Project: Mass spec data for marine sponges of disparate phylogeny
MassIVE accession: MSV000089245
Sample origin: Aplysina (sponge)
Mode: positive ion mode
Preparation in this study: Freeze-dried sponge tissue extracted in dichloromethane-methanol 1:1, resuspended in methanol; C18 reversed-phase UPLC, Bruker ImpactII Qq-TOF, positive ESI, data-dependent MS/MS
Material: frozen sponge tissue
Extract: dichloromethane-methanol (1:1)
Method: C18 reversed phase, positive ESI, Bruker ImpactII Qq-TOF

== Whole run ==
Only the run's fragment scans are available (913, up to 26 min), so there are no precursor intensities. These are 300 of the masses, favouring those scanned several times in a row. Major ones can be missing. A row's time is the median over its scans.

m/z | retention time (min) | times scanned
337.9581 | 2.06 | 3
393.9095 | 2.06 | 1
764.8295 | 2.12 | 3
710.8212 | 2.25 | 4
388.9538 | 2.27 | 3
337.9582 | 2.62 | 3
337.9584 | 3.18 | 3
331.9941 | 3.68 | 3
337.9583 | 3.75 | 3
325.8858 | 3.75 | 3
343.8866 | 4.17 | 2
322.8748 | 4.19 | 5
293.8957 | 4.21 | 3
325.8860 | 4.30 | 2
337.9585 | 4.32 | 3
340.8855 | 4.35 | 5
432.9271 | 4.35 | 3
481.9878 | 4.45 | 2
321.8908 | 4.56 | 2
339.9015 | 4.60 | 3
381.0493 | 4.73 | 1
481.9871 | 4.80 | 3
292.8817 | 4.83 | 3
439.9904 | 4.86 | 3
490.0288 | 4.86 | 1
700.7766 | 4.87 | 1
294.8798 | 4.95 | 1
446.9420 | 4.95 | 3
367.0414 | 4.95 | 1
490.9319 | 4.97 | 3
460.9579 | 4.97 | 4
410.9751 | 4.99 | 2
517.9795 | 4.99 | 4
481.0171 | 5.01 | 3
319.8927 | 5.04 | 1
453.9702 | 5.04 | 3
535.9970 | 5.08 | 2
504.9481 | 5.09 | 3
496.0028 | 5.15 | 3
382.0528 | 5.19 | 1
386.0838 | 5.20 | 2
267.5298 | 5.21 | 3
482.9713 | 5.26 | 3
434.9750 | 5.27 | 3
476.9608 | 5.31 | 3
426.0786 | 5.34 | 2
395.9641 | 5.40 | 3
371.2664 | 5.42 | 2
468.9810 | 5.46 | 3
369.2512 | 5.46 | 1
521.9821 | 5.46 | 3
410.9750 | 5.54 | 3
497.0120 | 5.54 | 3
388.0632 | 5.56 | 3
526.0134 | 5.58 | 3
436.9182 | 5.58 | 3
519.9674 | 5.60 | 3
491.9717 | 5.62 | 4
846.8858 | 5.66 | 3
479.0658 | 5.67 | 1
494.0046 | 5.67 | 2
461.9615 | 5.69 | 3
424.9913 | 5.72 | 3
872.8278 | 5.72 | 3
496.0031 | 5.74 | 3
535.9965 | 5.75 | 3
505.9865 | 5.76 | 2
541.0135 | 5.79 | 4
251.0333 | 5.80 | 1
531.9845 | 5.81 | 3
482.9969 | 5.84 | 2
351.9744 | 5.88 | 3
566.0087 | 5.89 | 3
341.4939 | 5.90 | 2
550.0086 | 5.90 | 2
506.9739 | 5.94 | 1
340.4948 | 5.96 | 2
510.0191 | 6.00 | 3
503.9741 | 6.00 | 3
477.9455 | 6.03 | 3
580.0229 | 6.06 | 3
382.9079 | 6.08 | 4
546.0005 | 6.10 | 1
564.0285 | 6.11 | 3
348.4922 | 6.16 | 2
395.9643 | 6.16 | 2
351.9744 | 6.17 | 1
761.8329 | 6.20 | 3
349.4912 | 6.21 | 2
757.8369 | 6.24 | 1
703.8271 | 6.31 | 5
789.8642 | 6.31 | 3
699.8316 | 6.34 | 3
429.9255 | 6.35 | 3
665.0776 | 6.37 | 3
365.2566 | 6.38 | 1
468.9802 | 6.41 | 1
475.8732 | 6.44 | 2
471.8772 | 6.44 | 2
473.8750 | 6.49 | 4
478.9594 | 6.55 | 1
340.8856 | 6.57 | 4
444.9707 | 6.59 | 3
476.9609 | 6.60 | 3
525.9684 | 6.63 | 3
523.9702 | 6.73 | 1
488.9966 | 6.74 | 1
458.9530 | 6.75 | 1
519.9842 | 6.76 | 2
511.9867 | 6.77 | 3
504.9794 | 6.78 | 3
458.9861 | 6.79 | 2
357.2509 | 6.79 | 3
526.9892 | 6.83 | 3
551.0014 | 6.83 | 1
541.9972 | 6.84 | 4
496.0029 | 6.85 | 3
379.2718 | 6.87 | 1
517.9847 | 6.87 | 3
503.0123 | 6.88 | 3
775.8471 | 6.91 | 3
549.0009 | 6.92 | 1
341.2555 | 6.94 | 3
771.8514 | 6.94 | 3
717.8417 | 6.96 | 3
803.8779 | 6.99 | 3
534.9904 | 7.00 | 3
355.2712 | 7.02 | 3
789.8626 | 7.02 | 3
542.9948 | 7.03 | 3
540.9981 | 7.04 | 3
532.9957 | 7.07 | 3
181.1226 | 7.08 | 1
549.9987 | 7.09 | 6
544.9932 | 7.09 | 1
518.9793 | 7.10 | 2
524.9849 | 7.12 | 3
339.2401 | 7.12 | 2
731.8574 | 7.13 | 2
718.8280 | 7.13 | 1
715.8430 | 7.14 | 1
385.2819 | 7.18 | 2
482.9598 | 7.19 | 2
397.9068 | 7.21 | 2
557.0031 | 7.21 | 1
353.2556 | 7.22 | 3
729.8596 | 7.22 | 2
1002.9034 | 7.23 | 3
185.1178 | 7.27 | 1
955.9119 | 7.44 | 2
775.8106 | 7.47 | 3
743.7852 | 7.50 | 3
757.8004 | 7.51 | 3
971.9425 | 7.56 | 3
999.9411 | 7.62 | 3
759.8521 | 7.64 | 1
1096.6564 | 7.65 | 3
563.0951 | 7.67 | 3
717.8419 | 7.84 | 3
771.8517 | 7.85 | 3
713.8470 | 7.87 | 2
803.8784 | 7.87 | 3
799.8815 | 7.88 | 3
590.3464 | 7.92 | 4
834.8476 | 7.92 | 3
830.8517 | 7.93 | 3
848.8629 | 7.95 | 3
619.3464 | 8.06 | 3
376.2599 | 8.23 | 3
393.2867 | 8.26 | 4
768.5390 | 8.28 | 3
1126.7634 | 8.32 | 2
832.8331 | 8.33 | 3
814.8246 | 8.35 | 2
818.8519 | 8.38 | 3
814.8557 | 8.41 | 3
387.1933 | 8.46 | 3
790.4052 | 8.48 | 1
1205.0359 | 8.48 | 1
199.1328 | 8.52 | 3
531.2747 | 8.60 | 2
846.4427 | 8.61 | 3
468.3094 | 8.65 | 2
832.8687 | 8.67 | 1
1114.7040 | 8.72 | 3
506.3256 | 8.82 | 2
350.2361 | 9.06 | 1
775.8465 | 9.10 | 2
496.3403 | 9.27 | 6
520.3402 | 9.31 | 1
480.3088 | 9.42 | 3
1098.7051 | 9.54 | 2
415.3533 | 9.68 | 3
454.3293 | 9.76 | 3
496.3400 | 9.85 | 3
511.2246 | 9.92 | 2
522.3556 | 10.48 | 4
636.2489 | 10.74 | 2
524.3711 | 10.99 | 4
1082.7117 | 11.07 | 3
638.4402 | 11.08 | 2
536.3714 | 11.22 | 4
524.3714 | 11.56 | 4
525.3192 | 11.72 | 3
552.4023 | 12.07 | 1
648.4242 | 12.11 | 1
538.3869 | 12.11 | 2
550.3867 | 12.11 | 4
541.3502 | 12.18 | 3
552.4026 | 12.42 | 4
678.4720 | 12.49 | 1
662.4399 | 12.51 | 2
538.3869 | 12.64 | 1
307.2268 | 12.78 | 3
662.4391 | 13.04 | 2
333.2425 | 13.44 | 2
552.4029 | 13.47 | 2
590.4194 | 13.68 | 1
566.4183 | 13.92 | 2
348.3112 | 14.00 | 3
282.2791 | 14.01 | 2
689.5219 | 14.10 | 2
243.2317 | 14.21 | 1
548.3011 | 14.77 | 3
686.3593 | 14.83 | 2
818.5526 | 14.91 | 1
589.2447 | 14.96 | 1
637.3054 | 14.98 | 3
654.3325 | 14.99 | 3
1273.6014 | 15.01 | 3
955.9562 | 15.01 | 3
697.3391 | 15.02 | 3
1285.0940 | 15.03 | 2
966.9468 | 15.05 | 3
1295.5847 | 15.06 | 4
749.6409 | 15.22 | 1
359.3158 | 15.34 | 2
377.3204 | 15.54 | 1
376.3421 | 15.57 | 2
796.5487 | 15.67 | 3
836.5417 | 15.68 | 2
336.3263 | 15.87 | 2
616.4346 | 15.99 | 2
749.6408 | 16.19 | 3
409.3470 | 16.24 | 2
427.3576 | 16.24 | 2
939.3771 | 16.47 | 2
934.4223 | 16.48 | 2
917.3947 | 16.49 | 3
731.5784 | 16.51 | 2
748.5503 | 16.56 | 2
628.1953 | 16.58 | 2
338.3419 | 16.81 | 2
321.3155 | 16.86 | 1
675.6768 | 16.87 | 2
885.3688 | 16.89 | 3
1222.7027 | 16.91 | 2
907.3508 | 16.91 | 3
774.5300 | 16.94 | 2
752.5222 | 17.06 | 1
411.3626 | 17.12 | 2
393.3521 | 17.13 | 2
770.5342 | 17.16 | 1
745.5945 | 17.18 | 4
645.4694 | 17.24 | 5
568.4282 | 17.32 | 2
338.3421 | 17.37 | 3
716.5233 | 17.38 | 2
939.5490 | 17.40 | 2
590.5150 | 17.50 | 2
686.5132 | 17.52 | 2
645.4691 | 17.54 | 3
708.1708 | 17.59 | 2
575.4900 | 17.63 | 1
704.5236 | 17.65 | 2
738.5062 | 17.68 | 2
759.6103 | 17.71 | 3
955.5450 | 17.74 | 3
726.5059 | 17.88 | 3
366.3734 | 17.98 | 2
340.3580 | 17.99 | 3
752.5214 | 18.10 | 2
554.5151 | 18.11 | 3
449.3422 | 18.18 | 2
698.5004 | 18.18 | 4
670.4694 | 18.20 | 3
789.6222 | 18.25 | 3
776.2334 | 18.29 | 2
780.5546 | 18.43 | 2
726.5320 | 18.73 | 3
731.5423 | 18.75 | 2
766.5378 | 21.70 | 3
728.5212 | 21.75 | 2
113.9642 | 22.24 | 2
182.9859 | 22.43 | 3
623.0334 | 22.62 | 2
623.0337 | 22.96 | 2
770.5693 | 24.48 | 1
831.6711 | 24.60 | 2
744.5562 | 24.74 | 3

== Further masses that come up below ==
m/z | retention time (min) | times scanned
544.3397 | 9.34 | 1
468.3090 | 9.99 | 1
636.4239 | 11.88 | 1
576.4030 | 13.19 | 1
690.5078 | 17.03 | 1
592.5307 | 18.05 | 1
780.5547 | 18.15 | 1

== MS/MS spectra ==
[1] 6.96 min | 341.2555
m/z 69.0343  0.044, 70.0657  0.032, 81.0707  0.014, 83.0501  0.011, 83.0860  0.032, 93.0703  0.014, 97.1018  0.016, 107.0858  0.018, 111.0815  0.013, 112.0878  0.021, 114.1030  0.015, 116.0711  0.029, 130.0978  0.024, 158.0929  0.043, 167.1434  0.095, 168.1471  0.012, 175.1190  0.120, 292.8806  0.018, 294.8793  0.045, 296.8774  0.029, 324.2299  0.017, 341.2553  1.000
Lipid FA 11:1 amide of arginine (C17H32N4O3, [M+H]+); chains and positions are not fixed.
Assigned peaks:
  341.2553 C17H33N4O3+ (precursor)
  175.1190 C6H15N4O2+ (C11H18O lost)
  167.1434 C11H19O+ (C6H14N4O2 lost)
  158.0929 C6H12N3O2+ (C11H21NO lost)
  130.0978 C5H12N3O+
  116.0711 C5H10NO2+
  114.1030 C5H12N3+
  107.0858 C8H11+
  97.1018 C7H13+
  93.0703 C7H9+
  83.0860 C6H11+
  81.0707 C6H9+
  70.0657 C4H8N+
  69.0343 C4H5O+

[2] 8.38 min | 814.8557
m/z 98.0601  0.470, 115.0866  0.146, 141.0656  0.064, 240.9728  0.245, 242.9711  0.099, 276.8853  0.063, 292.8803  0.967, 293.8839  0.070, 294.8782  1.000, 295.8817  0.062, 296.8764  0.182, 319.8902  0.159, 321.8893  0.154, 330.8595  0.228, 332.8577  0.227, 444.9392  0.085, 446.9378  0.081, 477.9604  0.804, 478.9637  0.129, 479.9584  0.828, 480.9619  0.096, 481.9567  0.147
C24H26Br4N4O8, seen as [M+H]+. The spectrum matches Aerothionin, COC1=C(Br)C(O)C2(C=C1Br)CC(C(=O)NCCCCNC(=O)C1=NOC3(C=C(Br)C(OC)=C(Br)C3O)C1)=NO2 (MSI level 2). Belongs to Azolines.

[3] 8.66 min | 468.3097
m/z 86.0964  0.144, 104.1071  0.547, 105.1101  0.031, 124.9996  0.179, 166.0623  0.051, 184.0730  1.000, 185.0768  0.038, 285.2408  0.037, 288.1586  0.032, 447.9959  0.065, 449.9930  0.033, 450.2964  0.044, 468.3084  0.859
lysophosphatidylcholine; LPC 14:0; C22H46NO7P; [M+H]+.
Assigned peaks:
  468.3084 C22H47NO7P+ (precursor)
  450.2964 C22H45NO6P+ (H2O lost)
  184.0730 C5H15NO4P+
  166.0623 C5H13NO3P+
  124.9996 C2H6O4P+
  104.1071 C5H14NO+
  86.0964 C5H12N+

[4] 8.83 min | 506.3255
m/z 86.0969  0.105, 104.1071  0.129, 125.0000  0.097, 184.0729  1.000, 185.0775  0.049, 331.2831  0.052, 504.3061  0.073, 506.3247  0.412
LPC 17:2, C25H48NO7P, [M+H]+; lysophosphatidylcholine by its class-specific fragments.
Assigned peaks:
  506.3247 C25H49NO7P+ (precursor)
  331.2831 C19H39O4+ (C6H10NO3P lost)
  184.0729 C5H15NO4P+
  125.0000 C2H6O4P+
  104.1071 C5H14NO+
  86.0969 C5H12N+

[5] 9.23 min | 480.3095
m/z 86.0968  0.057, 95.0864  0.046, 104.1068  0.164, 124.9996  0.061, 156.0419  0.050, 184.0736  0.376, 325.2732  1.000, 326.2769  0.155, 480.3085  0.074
Fragments are those of a lysophosphatidylcholine. Mass fits LPC 15:1, C23H46NO7P, as [M+H]+.
Assigned peaks:
  480.3085 C23H47NO7P+ (precursor)
  325.2732 C20H37O3+ (C3H10NO4P lost)
  184.0736 C5H15NO4P+
  156.0419 C3H11NO4P+
  124.9996 C2H6O4P+
  104.1068 C5H14NO+
  95.0864 C7H11+
  86.0968 C5H12N+

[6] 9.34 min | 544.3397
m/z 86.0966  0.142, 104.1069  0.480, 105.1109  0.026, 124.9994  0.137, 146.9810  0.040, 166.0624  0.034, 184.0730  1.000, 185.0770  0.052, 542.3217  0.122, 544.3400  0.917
A weak lead: LPC 20:4, C28H50NO7P, [M+H]+.
Assigned peaks:
  544.3400 C28H51NO7P+ (precursor)
  184.0730 C5H15NO4P+
  124.9994 C2H6O4P+
  104.1069 C5H14NO+
  86.0966 C5H12N+

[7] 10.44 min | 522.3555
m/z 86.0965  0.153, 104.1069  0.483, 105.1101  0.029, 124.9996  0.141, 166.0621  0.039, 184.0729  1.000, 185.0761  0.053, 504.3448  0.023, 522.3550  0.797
LPC 18:1, C26H52NO7P, [M+H]+; lysophosphatidylcholine by its class-specific fragments.
Assigned peaks:
  522.3550 C26H53NO7P+ (precursor)
  184.0729 C5H15NO4P+
  124.9996 C2H6O4P+
  104.1069 C5H14NO+
  86.0965 C5H12N+

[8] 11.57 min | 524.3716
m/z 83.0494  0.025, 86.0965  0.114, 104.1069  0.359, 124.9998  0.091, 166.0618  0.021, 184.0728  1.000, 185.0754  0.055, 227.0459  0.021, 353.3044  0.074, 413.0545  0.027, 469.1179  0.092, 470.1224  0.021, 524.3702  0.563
Level 3: LPC 18:0 | C26H54NO7P | [M+H]+.
Assigned peaks:
  524.3702 C26H55NO7P+ (precursor)
  353.3044 C22H41O3+
  184.0728 C5H15NO4P+
  124.9998 C2H6O4P+
  104.1069 C5H14NO+
  86.0965 C5H12N+

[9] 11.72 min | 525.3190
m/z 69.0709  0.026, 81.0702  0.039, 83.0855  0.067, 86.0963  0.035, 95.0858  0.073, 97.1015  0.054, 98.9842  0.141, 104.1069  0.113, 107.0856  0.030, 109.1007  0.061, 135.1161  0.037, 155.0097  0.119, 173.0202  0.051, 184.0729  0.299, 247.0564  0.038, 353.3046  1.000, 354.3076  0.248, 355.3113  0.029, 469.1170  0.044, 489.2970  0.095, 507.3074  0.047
A weak lead: LPG 19:1, C25H49O9P, [M+H]+.
Assigned peaks:
  507.3074 C25H48O8P+ (H2O lost)
  489.2970 C25H46O7P+ (2 H2O lost)
  353.3046 C22H41O3+ (C3H9O6P lost)
  173.0202 C3H10O6P+
  155.0097 C3H8O5P+
  109.1007 C8H13+
  98.9842 H4O4P+
  97.1015 C7H13+
  95.0858 C7H11+
  83.0855 C6H11+

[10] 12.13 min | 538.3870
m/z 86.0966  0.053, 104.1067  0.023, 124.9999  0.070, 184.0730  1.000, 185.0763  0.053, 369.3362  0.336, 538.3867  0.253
LPC 19:0, C27H56NO7P, [M+H]+; lysophosphatidylcholine by its class-specific fragments.
Assigned peaks:
  538.3867 C27H57NO7P+ (precursor)
  369.3362 C23H45O3+ (C4H12NO4P lost)
  184.0730 C5H15NO4P+
  124.9999 C2H6O4P+
  86.0966 C5H12N+

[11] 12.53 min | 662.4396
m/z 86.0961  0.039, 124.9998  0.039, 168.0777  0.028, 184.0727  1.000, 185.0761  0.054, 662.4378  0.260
Likely the lipid PS O-28:2 (C34H64NO9P, [M+H]+).
Assigned peaks:
  662.4378 C34H65NO9P+ (precursor)
  184.0727 C5H15NO4P+

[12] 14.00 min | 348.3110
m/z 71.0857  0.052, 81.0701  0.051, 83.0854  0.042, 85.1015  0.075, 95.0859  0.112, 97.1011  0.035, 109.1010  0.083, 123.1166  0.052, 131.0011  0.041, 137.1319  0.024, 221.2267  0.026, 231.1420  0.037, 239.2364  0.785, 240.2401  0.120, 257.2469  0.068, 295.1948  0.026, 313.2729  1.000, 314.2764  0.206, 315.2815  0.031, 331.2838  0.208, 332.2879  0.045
[M+NH4]+ of MG 16:0, C19H38O4; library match, given at the level the spectrum supports. (monoacylglycerol).
Assigned peaks:
  331.2838 C19H39O4+ (NH3 lost)
  313.2729 C19H37O3+ (H2O + NH3 lost)
  257.2469 C16H33O2+ (C3H9NO2 lost)
  239.2364 C16H31O+
  221.2267 C16H29+
  137.1319 C10H17+
  123.1166 C9H15+
  109.1010 C8H13+
  97.1011 C7H13+
  95.0859 C7H11+
  85.1015 C6H13+
  83.0854 C6H11+
  81.0701 C6H9+
  71.0857 C5H11+

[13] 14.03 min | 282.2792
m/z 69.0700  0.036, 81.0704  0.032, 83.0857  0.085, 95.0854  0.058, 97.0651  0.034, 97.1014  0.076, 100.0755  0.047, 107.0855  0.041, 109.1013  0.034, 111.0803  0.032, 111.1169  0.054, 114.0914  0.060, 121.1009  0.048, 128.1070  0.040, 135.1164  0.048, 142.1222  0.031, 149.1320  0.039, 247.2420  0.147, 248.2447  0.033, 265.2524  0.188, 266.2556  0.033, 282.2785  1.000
Lipid FA 18:1 amide (C18H35NO, [M+H]+), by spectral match. Belongs to fatty acid amide.
Assigned peaks:
  282.2785 C18H36NO+ (precursor)
  265.2524 C18H33O+ (NH3 lost)
  247.2420 C18H31+ (H2O + NH3 lost)
  149.1320 C11H17+
  142.1222 C8H16NO+ (C10H20 lost)
  135.1164 C10H15+
  128.1070 C7H14NO+ (C11H22 lost)
  121.1009 C9H13+
  114.0914 C6H12NO+ (C12H24 lost)
  111.1169 C8H15+ (C10H21NO lost)
  111.0803 C7H11O+ (C11H25N lost)
  109.1013 C8H13+ (C10H23NO lost)
  107.0855 C8H11+
  100.0755 C5H10NO+ (C13H26 lost)
  97.1014 C7H13+ (C11H23NO lost)
  97.0651 C6H9O+ (C12H27N lost)
  95.0854 C7H11+ (C11H25NO lost)
  83.0857 C6H11+ (C12H25NO lost)
  81.0704 C6H9+

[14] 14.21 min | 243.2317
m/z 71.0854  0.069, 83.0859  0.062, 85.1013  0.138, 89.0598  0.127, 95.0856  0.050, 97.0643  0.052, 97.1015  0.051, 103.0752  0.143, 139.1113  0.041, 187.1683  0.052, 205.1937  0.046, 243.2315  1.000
A weak lead: FA 15:0, C15H30O2, [M+H]+.
Assigned peaks:
  243.2315 C15H31O2+ (precursor)
  187.1683 C11H23O2+ (C4H8 lost)
  103.0752 C5H11O2+ (C10H20 lost)
  97.1015 C7H13+ (C8H18O2 lost)
  97.0643 C6H9O+
  95.0856 C7H11+
  85.1013 C6H13+ (C9H18O2 lost)
  83.0859 C6H11+ (C9H20O2 lost)
  71.0854 C5H11+ (C10H20O2 lost)

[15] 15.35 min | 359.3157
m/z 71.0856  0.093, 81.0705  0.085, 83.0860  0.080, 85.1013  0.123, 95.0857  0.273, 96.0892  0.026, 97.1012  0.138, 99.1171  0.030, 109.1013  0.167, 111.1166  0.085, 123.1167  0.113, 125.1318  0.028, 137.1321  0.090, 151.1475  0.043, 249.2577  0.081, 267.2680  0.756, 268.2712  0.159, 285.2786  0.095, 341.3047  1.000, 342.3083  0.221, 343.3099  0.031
Level 3: C21H42O4 | [M+H]+ | MG 18:0 or isomer. (monoacylglycerol).
Assigned peaks:
  341.3047 C21H41O3+ (H2O lost)
  285.2786 C18H37O2+ (C3H6O2 lost)
  267.2680 C18H35O+ (C3H8O3 lost)
  249.2577 C18H33+
  151.1475 C11H19+
  137.1321 C10H17+
  125.1318 C9H17+
  123.1167 C9H15+
  111.1166 C8H15+
  109.1013 C8H13+
  99.1171 C7H15+
  97.1012 C7H13+
  95.0857 C7H11+
  85.1013 C6H13+
  83.0860 C6H11+
  81.0705 C6H9+
  71.0856 C5H11+

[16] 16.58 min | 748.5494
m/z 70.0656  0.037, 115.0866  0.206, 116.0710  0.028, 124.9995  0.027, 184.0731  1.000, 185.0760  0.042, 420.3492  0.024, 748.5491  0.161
Likely the lipid PC 32:1;O (C40H78NO9P, [M+H]+).
Assigned peaks:
  748.5491 C40H79NO9P+ (precursor)
  184.0731 C5H15NO4P+

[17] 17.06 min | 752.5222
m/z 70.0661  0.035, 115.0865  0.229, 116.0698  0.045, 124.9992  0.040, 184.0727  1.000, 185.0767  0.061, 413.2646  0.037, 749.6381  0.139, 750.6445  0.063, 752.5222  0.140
Lipid: PC 34:5 (C42H74NO8P, [M+H]+).
Assigned peaks:
  752.5222 C42H75NO8P+ (precursor)
  184.0727 C5H15NO4P+
  124.9992 C2H6O4P+
  116.0698 C5H10NO2+

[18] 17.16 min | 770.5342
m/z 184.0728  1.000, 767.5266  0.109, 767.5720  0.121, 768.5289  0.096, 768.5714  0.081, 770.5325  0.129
Likely the lipid PC 34:4;O (C42H76NO9P, [M+H]+).
Assigned peaks:
  184.0728 C5H15NO4P+

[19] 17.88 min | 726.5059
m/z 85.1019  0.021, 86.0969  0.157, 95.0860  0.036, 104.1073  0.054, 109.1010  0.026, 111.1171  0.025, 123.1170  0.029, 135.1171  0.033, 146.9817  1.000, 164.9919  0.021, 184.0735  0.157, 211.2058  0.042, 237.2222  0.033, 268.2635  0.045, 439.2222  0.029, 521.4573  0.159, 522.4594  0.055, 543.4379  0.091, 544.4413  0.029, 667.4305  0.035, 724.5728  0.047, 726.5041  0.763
Likely the lipid PC 30:1 (C38H74NO8P, [M+Na]+).
Assigned peaks:
  726.5041 C38H74NNaO8P+ (precursor)
  543.4379 C33H60NaO4+ (C5H14NO4P lost)
  521.4573 C33H61O4+
  268.2635 C17H34NO+
  211.2058 C14H27O+
  146.9817 C2H5NaO4P+
  104.1073 C5H14NO+
  86.0969 C5H12N+

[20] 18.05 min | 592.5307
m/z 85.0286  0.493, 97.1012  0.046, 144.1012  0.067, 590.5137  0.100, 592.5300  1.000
A weak lead: CAR 30:2, C37H69NO4, [M+H]+.
Assigned peaks:
  592.5300 C37H70NO4+ (precursor)
  144.1012 C7H14NO2+
  97.1012 C7H13+
  85.0286 C4H5O2+

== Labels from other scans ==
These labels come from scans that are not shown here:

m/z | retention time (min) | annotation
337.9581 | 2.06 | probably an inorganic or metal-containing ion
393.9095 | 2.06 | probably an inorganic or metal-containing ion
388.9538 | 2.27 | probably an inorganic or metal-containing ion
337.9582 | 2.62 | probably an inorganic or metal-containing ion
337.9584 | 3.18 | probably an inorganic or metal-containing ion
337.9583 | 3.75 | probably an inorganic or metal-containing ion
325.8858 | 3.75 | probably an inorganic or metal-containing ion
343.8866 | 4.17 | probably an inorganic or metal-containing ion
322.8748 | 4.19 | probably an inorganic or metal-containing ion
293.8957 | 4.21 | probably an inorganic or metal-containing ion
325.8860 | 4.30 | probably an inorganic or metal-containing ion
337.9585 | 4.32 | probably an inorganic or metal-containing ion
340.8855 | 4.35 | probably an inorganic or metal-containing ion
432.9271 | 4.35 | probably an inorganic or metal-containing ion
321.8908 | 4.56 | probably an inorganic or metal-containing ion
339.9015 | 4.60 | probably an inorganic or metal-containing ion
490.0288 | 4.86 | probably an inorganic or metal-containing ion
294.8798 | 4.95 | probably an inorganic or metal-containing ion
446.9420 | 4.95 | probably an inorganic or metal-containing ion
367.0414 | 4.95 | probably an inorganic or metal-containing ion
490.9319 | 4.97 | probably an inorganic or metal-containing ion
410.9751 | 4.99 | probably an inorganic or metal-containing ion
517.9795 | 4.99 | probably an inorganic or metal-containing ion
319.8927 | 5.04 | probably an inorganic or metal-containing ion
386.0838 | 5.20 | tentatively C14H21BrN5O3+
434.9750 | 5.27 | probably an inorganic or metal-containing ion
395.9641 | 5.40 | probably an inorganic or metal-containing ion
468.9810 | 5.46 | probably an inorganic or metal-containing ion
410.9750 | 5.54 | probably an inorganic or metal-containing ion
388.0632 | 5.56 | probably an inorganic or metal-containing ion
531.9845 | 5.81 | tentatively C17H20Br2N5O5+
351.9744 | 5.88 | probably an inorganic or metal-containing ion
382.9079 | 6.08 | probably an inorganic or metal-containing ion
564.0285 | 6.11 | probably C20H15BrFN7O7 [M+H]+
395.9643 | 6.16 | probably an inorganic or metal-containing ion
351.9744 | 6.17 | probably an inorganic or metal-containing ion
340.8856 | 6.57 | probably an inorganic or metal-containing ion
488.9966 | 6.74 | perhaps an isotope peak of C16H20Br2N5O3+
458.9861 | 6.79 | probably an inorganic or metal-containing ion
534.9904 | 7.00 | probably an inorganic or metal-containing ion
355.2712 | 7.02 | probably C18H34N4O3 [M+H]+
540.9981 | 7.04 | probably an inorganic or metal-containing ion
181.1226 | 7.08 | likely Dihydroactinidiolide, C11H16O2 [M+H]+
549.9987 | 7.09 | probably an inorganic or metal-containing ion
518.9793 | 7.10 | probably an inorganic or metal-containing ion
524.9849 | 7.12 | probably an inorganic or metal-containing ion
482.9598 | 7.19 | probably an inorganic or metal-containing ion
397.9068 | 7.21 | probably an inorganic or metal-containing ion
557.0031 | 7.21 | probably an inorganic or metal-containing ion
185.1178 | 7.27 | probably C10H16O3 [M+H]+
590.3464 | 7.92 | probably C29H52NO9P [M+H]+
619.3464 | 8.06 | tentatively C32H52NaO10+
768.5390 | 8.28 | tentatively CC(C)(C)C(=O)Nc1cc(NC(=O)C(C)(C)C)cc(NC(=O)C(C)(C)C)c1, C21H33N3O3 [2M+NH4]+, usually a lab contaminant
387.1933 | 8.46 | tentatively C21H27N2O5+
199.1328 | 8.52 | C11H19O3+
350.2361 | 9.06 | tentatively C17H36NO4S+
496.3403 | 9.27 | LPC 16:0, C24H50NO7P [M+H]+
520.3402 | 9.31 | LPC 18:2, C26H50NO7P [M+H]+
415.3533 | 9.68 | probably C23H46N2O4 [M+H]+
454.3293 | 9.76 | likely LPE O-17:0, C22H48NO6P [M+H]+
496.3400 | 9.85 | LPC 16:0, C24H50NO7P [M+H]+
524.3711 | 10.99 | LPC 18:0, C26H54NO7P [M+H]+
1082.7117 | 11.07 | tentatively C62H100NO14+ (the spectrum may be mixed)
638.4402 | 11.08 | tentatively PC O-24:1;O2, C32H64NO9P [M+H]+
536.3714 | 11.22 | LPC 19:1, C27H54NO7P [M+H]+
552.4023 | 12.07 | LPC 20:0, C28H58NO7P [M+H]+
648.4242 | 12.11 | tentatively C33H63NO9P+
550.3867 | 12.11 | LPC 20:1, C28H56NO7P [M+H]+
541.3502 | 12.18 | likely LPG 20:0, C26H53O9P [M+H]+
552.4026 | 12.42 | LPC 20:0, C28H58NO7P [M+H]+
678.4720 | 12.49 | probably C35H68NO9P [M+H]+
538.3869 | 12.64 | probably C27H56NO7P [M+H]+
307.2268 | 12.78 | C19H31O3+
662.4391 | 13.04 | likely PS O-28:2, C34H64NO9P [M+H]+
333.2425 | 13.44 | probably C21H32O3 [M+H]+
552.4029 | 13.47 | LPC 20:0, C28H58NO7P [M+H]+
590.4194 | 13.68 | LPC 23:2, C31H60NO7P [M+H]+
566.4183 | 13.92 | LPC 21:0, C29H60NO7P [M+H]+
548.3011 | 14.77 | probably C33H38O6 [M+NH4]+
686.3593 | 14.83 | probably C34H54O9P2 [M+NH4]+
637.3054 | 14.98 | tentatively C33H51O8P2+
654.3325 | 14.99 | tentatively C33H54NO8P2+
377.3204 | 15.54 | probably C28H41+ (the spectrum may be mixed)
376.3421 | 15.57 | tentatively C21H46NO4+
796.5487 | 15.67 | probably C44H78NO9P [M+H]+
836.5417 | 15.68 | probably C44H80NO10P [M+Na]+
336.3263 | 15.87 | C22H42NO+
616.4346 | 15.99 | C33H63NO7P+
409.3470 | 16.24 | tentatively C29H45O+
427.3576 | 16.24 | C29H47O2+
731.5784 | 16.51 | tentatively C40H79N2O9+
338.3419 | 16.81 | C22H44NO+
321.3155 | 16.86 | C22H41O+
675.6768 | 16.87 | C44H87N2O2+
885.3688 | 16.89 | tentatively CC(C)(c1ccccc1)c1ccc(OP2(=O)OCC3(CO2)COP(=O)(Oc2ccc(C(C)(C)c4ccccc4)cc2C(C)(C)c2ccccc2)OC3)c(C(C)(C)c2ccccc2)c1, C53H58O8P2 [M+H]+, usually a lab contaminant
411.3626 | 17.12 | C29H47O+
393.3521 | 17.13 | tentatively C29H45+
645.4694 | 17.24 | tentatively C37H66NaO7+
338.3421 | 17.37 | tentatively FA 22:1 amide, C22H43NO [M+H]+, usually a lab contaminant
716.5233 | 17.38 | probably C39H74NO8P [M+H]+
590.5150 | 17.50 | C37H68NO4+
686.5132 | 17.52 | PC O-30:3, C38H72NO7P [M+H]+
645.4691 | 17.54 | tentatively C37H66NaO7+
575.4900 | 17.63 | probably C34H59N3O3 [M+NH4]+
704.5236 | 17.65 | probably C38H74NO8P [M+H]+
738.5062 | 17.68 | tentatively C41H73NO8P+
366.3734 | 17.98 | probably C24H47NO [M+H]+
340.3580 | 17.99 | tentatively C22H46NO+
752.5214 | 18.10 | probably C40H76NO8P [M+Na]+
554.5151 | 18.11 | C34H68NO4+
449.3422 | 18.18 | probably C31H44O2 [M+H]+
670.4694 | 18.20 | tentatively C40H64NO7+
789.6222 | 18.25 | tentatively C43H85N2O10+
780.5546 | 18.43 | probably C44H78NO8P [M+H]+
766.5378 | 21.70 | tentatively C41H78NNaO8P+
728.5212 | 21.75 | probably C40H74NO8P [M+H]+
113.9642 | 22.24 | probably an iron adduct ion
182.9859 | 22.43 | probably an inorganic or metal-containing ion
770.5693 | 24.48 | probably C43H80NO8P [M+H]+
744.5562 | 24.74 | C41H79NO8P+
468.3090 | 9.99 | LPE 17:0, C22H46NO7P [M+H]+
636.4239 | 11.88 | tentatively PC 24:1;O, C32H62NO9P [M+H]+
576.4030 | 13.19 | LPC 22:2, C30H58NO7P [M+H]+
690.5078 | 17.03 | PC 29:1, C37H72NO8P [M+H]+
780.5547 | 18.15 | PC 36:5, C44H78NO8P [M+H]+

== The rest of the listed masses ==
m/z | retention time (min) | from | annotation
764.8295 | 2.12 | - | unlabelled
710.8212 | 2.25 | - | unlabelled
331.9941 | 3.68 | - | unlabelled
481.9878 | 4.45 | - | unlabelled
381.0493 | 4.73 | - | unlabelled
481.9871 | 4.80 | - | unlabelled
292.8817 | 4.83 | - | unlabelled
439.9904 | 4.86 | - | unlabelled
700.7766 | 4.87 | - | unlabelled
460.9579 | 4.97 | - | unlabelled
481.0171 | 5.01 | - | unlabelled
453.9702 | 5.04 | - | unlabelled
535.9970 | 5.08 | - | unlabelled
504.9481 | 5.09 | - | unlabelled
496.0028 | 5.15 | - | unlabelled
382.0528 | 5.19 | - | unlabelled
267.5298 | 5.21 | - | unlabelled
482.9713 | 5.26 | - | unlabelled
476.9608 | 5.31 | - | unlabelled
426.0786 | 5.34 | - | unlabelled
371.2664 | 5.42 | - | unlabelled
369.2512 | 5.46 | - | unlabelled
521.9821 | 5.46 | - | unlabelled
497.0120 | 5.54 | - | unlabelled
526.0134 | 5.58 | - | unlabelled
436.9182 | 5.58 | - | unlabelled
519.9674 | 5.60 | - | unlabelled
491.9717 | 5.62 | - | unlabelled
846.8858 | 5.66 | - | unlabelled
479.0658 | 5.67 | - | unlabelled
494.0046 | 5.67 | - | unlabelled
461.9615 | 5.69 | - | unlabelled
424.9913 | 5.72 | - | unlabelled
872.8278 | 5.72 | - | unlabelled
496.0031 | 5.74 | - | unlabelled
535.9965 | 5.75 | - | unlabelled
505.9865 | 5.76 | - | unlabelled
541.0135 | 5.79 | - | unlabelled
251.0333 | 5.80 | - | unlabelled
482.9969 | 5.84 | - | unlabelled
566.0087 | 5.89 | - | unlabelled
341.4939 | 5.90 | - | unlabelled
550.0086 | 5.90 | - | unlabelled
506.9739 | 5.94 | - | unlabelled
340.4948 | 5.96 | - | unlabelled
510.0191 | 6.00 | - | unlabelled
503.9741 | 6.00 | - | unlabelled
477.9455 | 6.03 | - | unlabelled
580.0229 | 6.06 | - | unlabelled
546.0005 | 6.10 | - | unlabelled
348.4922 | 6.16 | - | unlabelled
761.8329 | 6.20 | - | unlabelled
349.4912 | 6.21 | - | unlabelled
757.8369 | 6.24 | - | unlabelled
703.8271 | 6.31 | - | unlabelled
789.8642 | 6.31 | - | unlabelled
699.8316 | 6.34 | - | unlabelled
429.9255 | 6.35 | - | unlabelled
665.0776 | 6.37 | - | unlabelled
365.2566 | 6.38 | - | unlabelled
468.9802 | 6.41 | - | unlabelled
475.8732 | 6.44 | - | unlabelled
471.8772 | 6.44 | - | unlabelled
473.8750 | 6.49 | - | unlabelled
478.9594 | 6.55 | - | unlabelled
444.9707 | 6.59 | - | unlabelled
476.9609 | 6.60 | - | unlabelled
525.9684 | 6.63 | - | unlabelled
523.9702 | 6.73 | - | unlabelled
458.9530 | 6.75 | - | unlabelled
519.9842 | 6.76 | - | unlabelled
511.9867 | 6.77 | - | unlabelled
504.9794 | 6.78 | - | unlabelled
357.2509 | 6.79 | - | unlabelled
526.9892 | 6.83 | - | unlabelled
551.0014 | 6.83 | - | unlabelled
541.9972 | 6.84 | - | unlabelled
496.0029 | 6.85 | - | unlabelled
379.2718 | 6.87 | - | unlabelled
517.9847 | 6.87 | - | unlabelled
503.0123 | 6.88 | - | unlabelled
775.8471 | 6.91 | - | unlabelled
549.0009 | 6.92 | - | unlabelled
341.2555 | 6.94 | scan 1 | FA 11:1 amide of arginine, C17H32N4O3 [M+H]+
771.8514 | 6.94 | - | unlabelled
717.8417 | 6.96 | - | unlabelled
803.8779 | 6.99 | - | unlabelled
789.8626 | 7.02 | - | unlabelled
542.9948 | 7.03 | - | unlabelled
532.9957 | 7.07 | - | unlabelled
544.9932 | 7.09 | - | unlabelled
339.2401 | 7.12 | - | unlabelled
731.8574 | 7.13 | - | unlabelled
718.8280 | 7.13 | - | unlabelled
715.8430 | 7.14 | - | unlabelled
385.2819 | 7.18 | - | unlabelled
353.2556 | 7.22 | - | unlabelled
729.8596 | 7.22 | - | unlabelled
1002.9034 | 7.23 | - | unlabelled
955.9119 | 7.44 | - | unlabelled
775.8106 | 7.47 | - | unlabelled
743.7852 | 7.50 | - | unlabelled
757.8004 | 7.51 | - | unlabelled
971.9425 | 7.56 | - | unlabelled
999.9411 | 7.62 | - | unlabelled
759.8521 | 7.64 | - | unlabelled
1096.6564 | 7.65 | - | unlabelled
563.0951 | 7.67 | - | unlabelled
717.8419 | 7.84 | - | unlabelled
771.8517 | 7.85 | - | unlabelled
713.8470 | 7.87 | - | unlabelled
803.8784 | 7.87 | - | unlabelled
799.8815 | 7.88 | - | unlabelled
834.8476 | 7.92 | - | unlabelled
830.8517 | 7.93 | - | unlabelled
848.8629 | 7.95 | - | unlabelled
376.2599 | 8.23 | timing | probably [M+H]+ of the molecule that gives 768.5390 (C21H33N3O3), usually a lab contaminant
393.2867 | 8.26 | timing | probably [M+NH4]+ of the molecule that gives 768.5390 (C21H33N3O3), usually a lab contaminant
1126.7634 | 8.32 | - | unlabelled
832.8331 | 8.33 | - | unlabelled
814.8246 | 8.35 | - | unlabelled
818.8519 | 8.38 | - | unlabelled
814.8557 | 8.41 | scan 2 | putatively Aerothionin, C24H26Br4N4O8 [M+H]+
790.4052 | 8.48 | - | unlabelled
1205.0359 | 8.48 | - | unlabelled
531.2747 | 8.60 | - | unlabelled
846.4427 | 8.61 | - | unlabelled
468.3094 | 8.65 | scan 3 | LPC 14:0, C22H46NO7P [M+H]+
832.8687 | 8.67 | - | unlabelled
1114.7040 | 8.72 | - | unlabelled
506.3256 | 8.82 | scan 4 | LPC 17:2, C25H48NO7P [M+H]+
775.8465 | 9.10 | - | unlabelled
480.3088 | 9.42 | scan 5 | LPC 15:1, C23H46NO7P [M+H]+
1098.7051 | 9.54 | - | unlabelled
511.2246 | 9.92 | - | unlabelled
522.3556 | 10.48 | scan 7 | LPC 18:1, C26H52NO7P [M+H]+
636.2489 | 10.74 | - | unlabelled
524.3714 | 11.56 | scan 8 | LPC 18:0, C26H54NO7P [M+H]+
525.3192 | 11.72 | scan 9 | tentatively LPG 19:1, C25H49O9P [M+H]+
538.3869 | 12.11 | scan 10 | LPC 19:0, C27H56NO7P [M+H]+
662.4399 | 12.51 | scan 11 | likely PS O-28:2, C34H64NO9P [M+H]+
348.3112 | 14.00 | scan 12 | putatively MG 16:0, C19H38O4 [M+NH4]+
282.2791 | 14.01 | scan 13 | putatively FA 18:1 amide, C18H35NO [M+H]+, usually a lab contaminant
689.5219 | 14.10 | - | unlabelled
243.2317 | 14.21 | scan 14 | tentatively FA 15:0, C15H30O2 [M+H]+
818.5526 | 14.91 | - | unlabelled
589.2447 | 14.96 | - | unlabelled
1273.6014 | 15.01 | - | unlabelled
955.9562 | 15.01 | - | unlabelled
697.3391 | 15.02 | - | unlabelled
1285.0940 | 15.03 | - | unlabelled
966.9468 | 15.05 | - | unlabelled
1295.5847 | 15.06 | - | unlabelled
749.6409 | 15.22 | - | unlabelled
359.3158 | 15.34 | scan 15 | tentatively MG 18:0 or an isomer, C21H42O4 [M+H]+
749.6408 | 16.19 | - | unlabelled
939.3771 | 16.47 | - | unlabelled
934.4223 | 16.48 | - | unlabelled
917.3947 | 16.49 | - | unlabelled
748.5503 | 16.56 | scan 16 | likely PC 32:1;O, C40H78NO9P [M+H]+
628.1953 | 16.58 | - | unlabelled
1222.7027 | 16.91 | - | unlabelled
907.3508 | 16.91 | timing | probably [M+Na]+ of the molecule that gives 885.3688 (C53H58O8P2), usually a lab contaminant
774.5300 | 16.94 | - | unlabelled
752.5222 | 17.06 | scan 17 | PC 34:5, C42H74NO8P [M+H]+
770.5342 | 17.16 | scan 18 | likely PC 34:4;O, C42H76NO9P [M+H]+
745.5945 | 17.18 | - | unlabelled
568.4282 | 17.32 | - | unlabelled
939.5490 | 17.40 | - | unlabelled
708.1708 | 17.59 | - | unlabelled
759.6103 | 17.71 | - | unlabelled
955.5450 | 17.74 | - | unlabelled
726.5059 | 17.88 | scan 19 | likely PC 30:1, C38H74NO8P [M+Na]+
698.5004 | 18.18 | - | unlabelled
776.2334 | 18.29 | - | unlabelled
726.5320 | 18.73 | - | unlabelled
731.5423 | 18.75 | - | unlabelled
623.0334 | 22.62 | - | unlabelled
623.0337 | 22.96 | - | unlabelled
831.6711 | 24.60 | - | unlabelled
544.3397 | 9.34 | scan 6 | tentatively LPC 20:4, C28H50NO7P [M+H]+
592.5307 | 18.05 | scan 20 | tentatively CAR 30:2, C37H69NO4 [M+H]+

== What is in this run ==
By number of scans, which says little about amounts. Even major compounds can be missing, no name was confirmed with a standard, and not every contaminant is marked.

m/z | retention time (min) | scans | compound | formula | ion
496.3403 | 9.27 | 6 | LPC 16:0 | C24H50NO7P | [M+H]+
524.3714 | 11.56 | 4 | LPC 18:0 | C26H54NO7P | [M+H]+
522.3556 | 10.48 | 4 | LPC 18:1 | C26H52NO7P | [M+H]+
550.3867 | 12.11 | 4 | LPC 20:1 | C28H56NO7P | [M+H]+
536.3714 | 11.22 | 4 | LPC 19:1 | C27H54NO7P | [M+H]+
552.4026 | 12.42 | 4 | LPC 20:0 | C28H58NO7P | [M+H]+
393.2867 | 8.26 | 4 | tentatively CC(C)(C)C(=O)Nc1cc(NC(=O)C(C)(C)C)cc(NC(=O)C(C)(C)C)c1, usually a lab contaminant | C21H33N3O3 | probably [M+NH4]+
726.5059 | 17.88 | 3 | likely PC 30:1 | C38H74NO8P | [M+Na]+
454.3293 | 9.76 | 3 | likely LPE O-17:0 | C22H48NO6P | [M+H]+
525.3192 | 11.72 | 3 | tentatively LPG 19:1 | C25H49O9P | [M+H]+
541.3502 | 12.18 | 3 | likely LPG 20:0 | C26H53O9P | [M+H]+
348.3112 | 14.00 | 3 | putatively MG 16:0 | C19H38O4 | [M+NH4]+
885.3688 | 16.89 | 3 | tentatively CC(C)(c1ccccc1)c1ccc(OP2(=O)OCC3(CO2)COP(=O)(Oc2ccc(C(C)(C)c4ccccc4)cc2C(C)(C)c2ccccc2)OC3)c(C(C)(C)c2ccccc2)c1, usually a lab contaminant | C53H58O8P2 | [M+H]+
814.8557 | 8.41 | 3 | putatively Aerothionin | C24H26Br4N4O8 | [M+H]+
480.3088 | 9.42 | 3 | LPC 15:1 | C23H46NO7P | [M+H]+
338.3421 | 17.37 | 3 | tentatively FA 22:1 amide, usually a lab contaminant | C22H43NO | [M+H]+
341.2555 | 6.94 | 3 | FA 11:1 amide of arginine | C17H32N4O3 | [M+H]+
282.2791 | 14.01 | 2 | putatively FA 18:1 amide, usually a lab contaminant | C18H35NO | [M+H]+
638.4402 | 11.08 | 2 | tentatively PC O-24:1;O2 | C32H64NO9P | [M+H]+
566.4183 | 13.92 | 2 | LPC 21:0 | C29H60NO7P | [M+H]+
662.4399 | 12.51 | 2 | likely PS O-28:2 | C34H64NO9P | [M+H]+
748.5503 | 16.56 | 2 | likely PC 32:1;O | C40H78NO9P | [M+H]+
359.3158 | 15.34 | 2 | tentatively MG 18:0 or an isomer | C21H42O4 | [M+H]+
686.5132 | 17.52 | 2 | PC O-30:3 | C38H72NO7P | [M+H]+
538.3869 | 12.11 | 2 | LPC 19:0 | C27H56NO7P | [M+H]+
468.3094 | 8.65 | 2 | LPC 14:0 | C22H46NO7P | [M+H]+
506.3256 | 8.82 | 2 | LPC 17:2 | C25H48NO7P | [M+H]+
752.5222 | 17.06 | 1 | PC 34:5 | C42H74NO8P | [M+H]+
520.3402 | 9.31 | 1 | LPC 18:2 | C26H50NO7P | [M+H]+
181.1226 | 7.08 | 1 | likely Dihydroactinidiolide | C11H16O2 | [M+H]+
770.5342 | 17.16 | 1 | likely PC 34:4;O | C42H76NO9P | [M+H]+
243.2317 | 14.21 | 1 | tentatively FA 15:0 | C15H30O2 | [M+H]+
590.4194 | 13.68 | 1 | LPC 23:2 | C31H60NO7P | [M+H]+
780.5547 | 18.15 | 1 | PC 36:5 | C44H78NO8P | [M+H]+
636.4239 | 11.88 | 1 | tentatively PC 24:1;O | C32H62NO9P | [M+H]+
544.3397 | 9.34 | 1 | tentatively LPC 20:4 | C28H50NO7P | [M+H]+
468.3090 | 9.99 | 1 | LPE 17:0 | C22H46NO7P | [M+H]+
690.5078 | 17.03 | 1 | PC 29:1 | C37H72NO8P | [M+H]+
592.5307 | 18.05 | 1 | tentatively CAR 30:2 | C37H69NO4 | [M+H]+
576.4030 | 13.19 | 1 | LPC 22:2 | C30H58NO7P | [M+H]+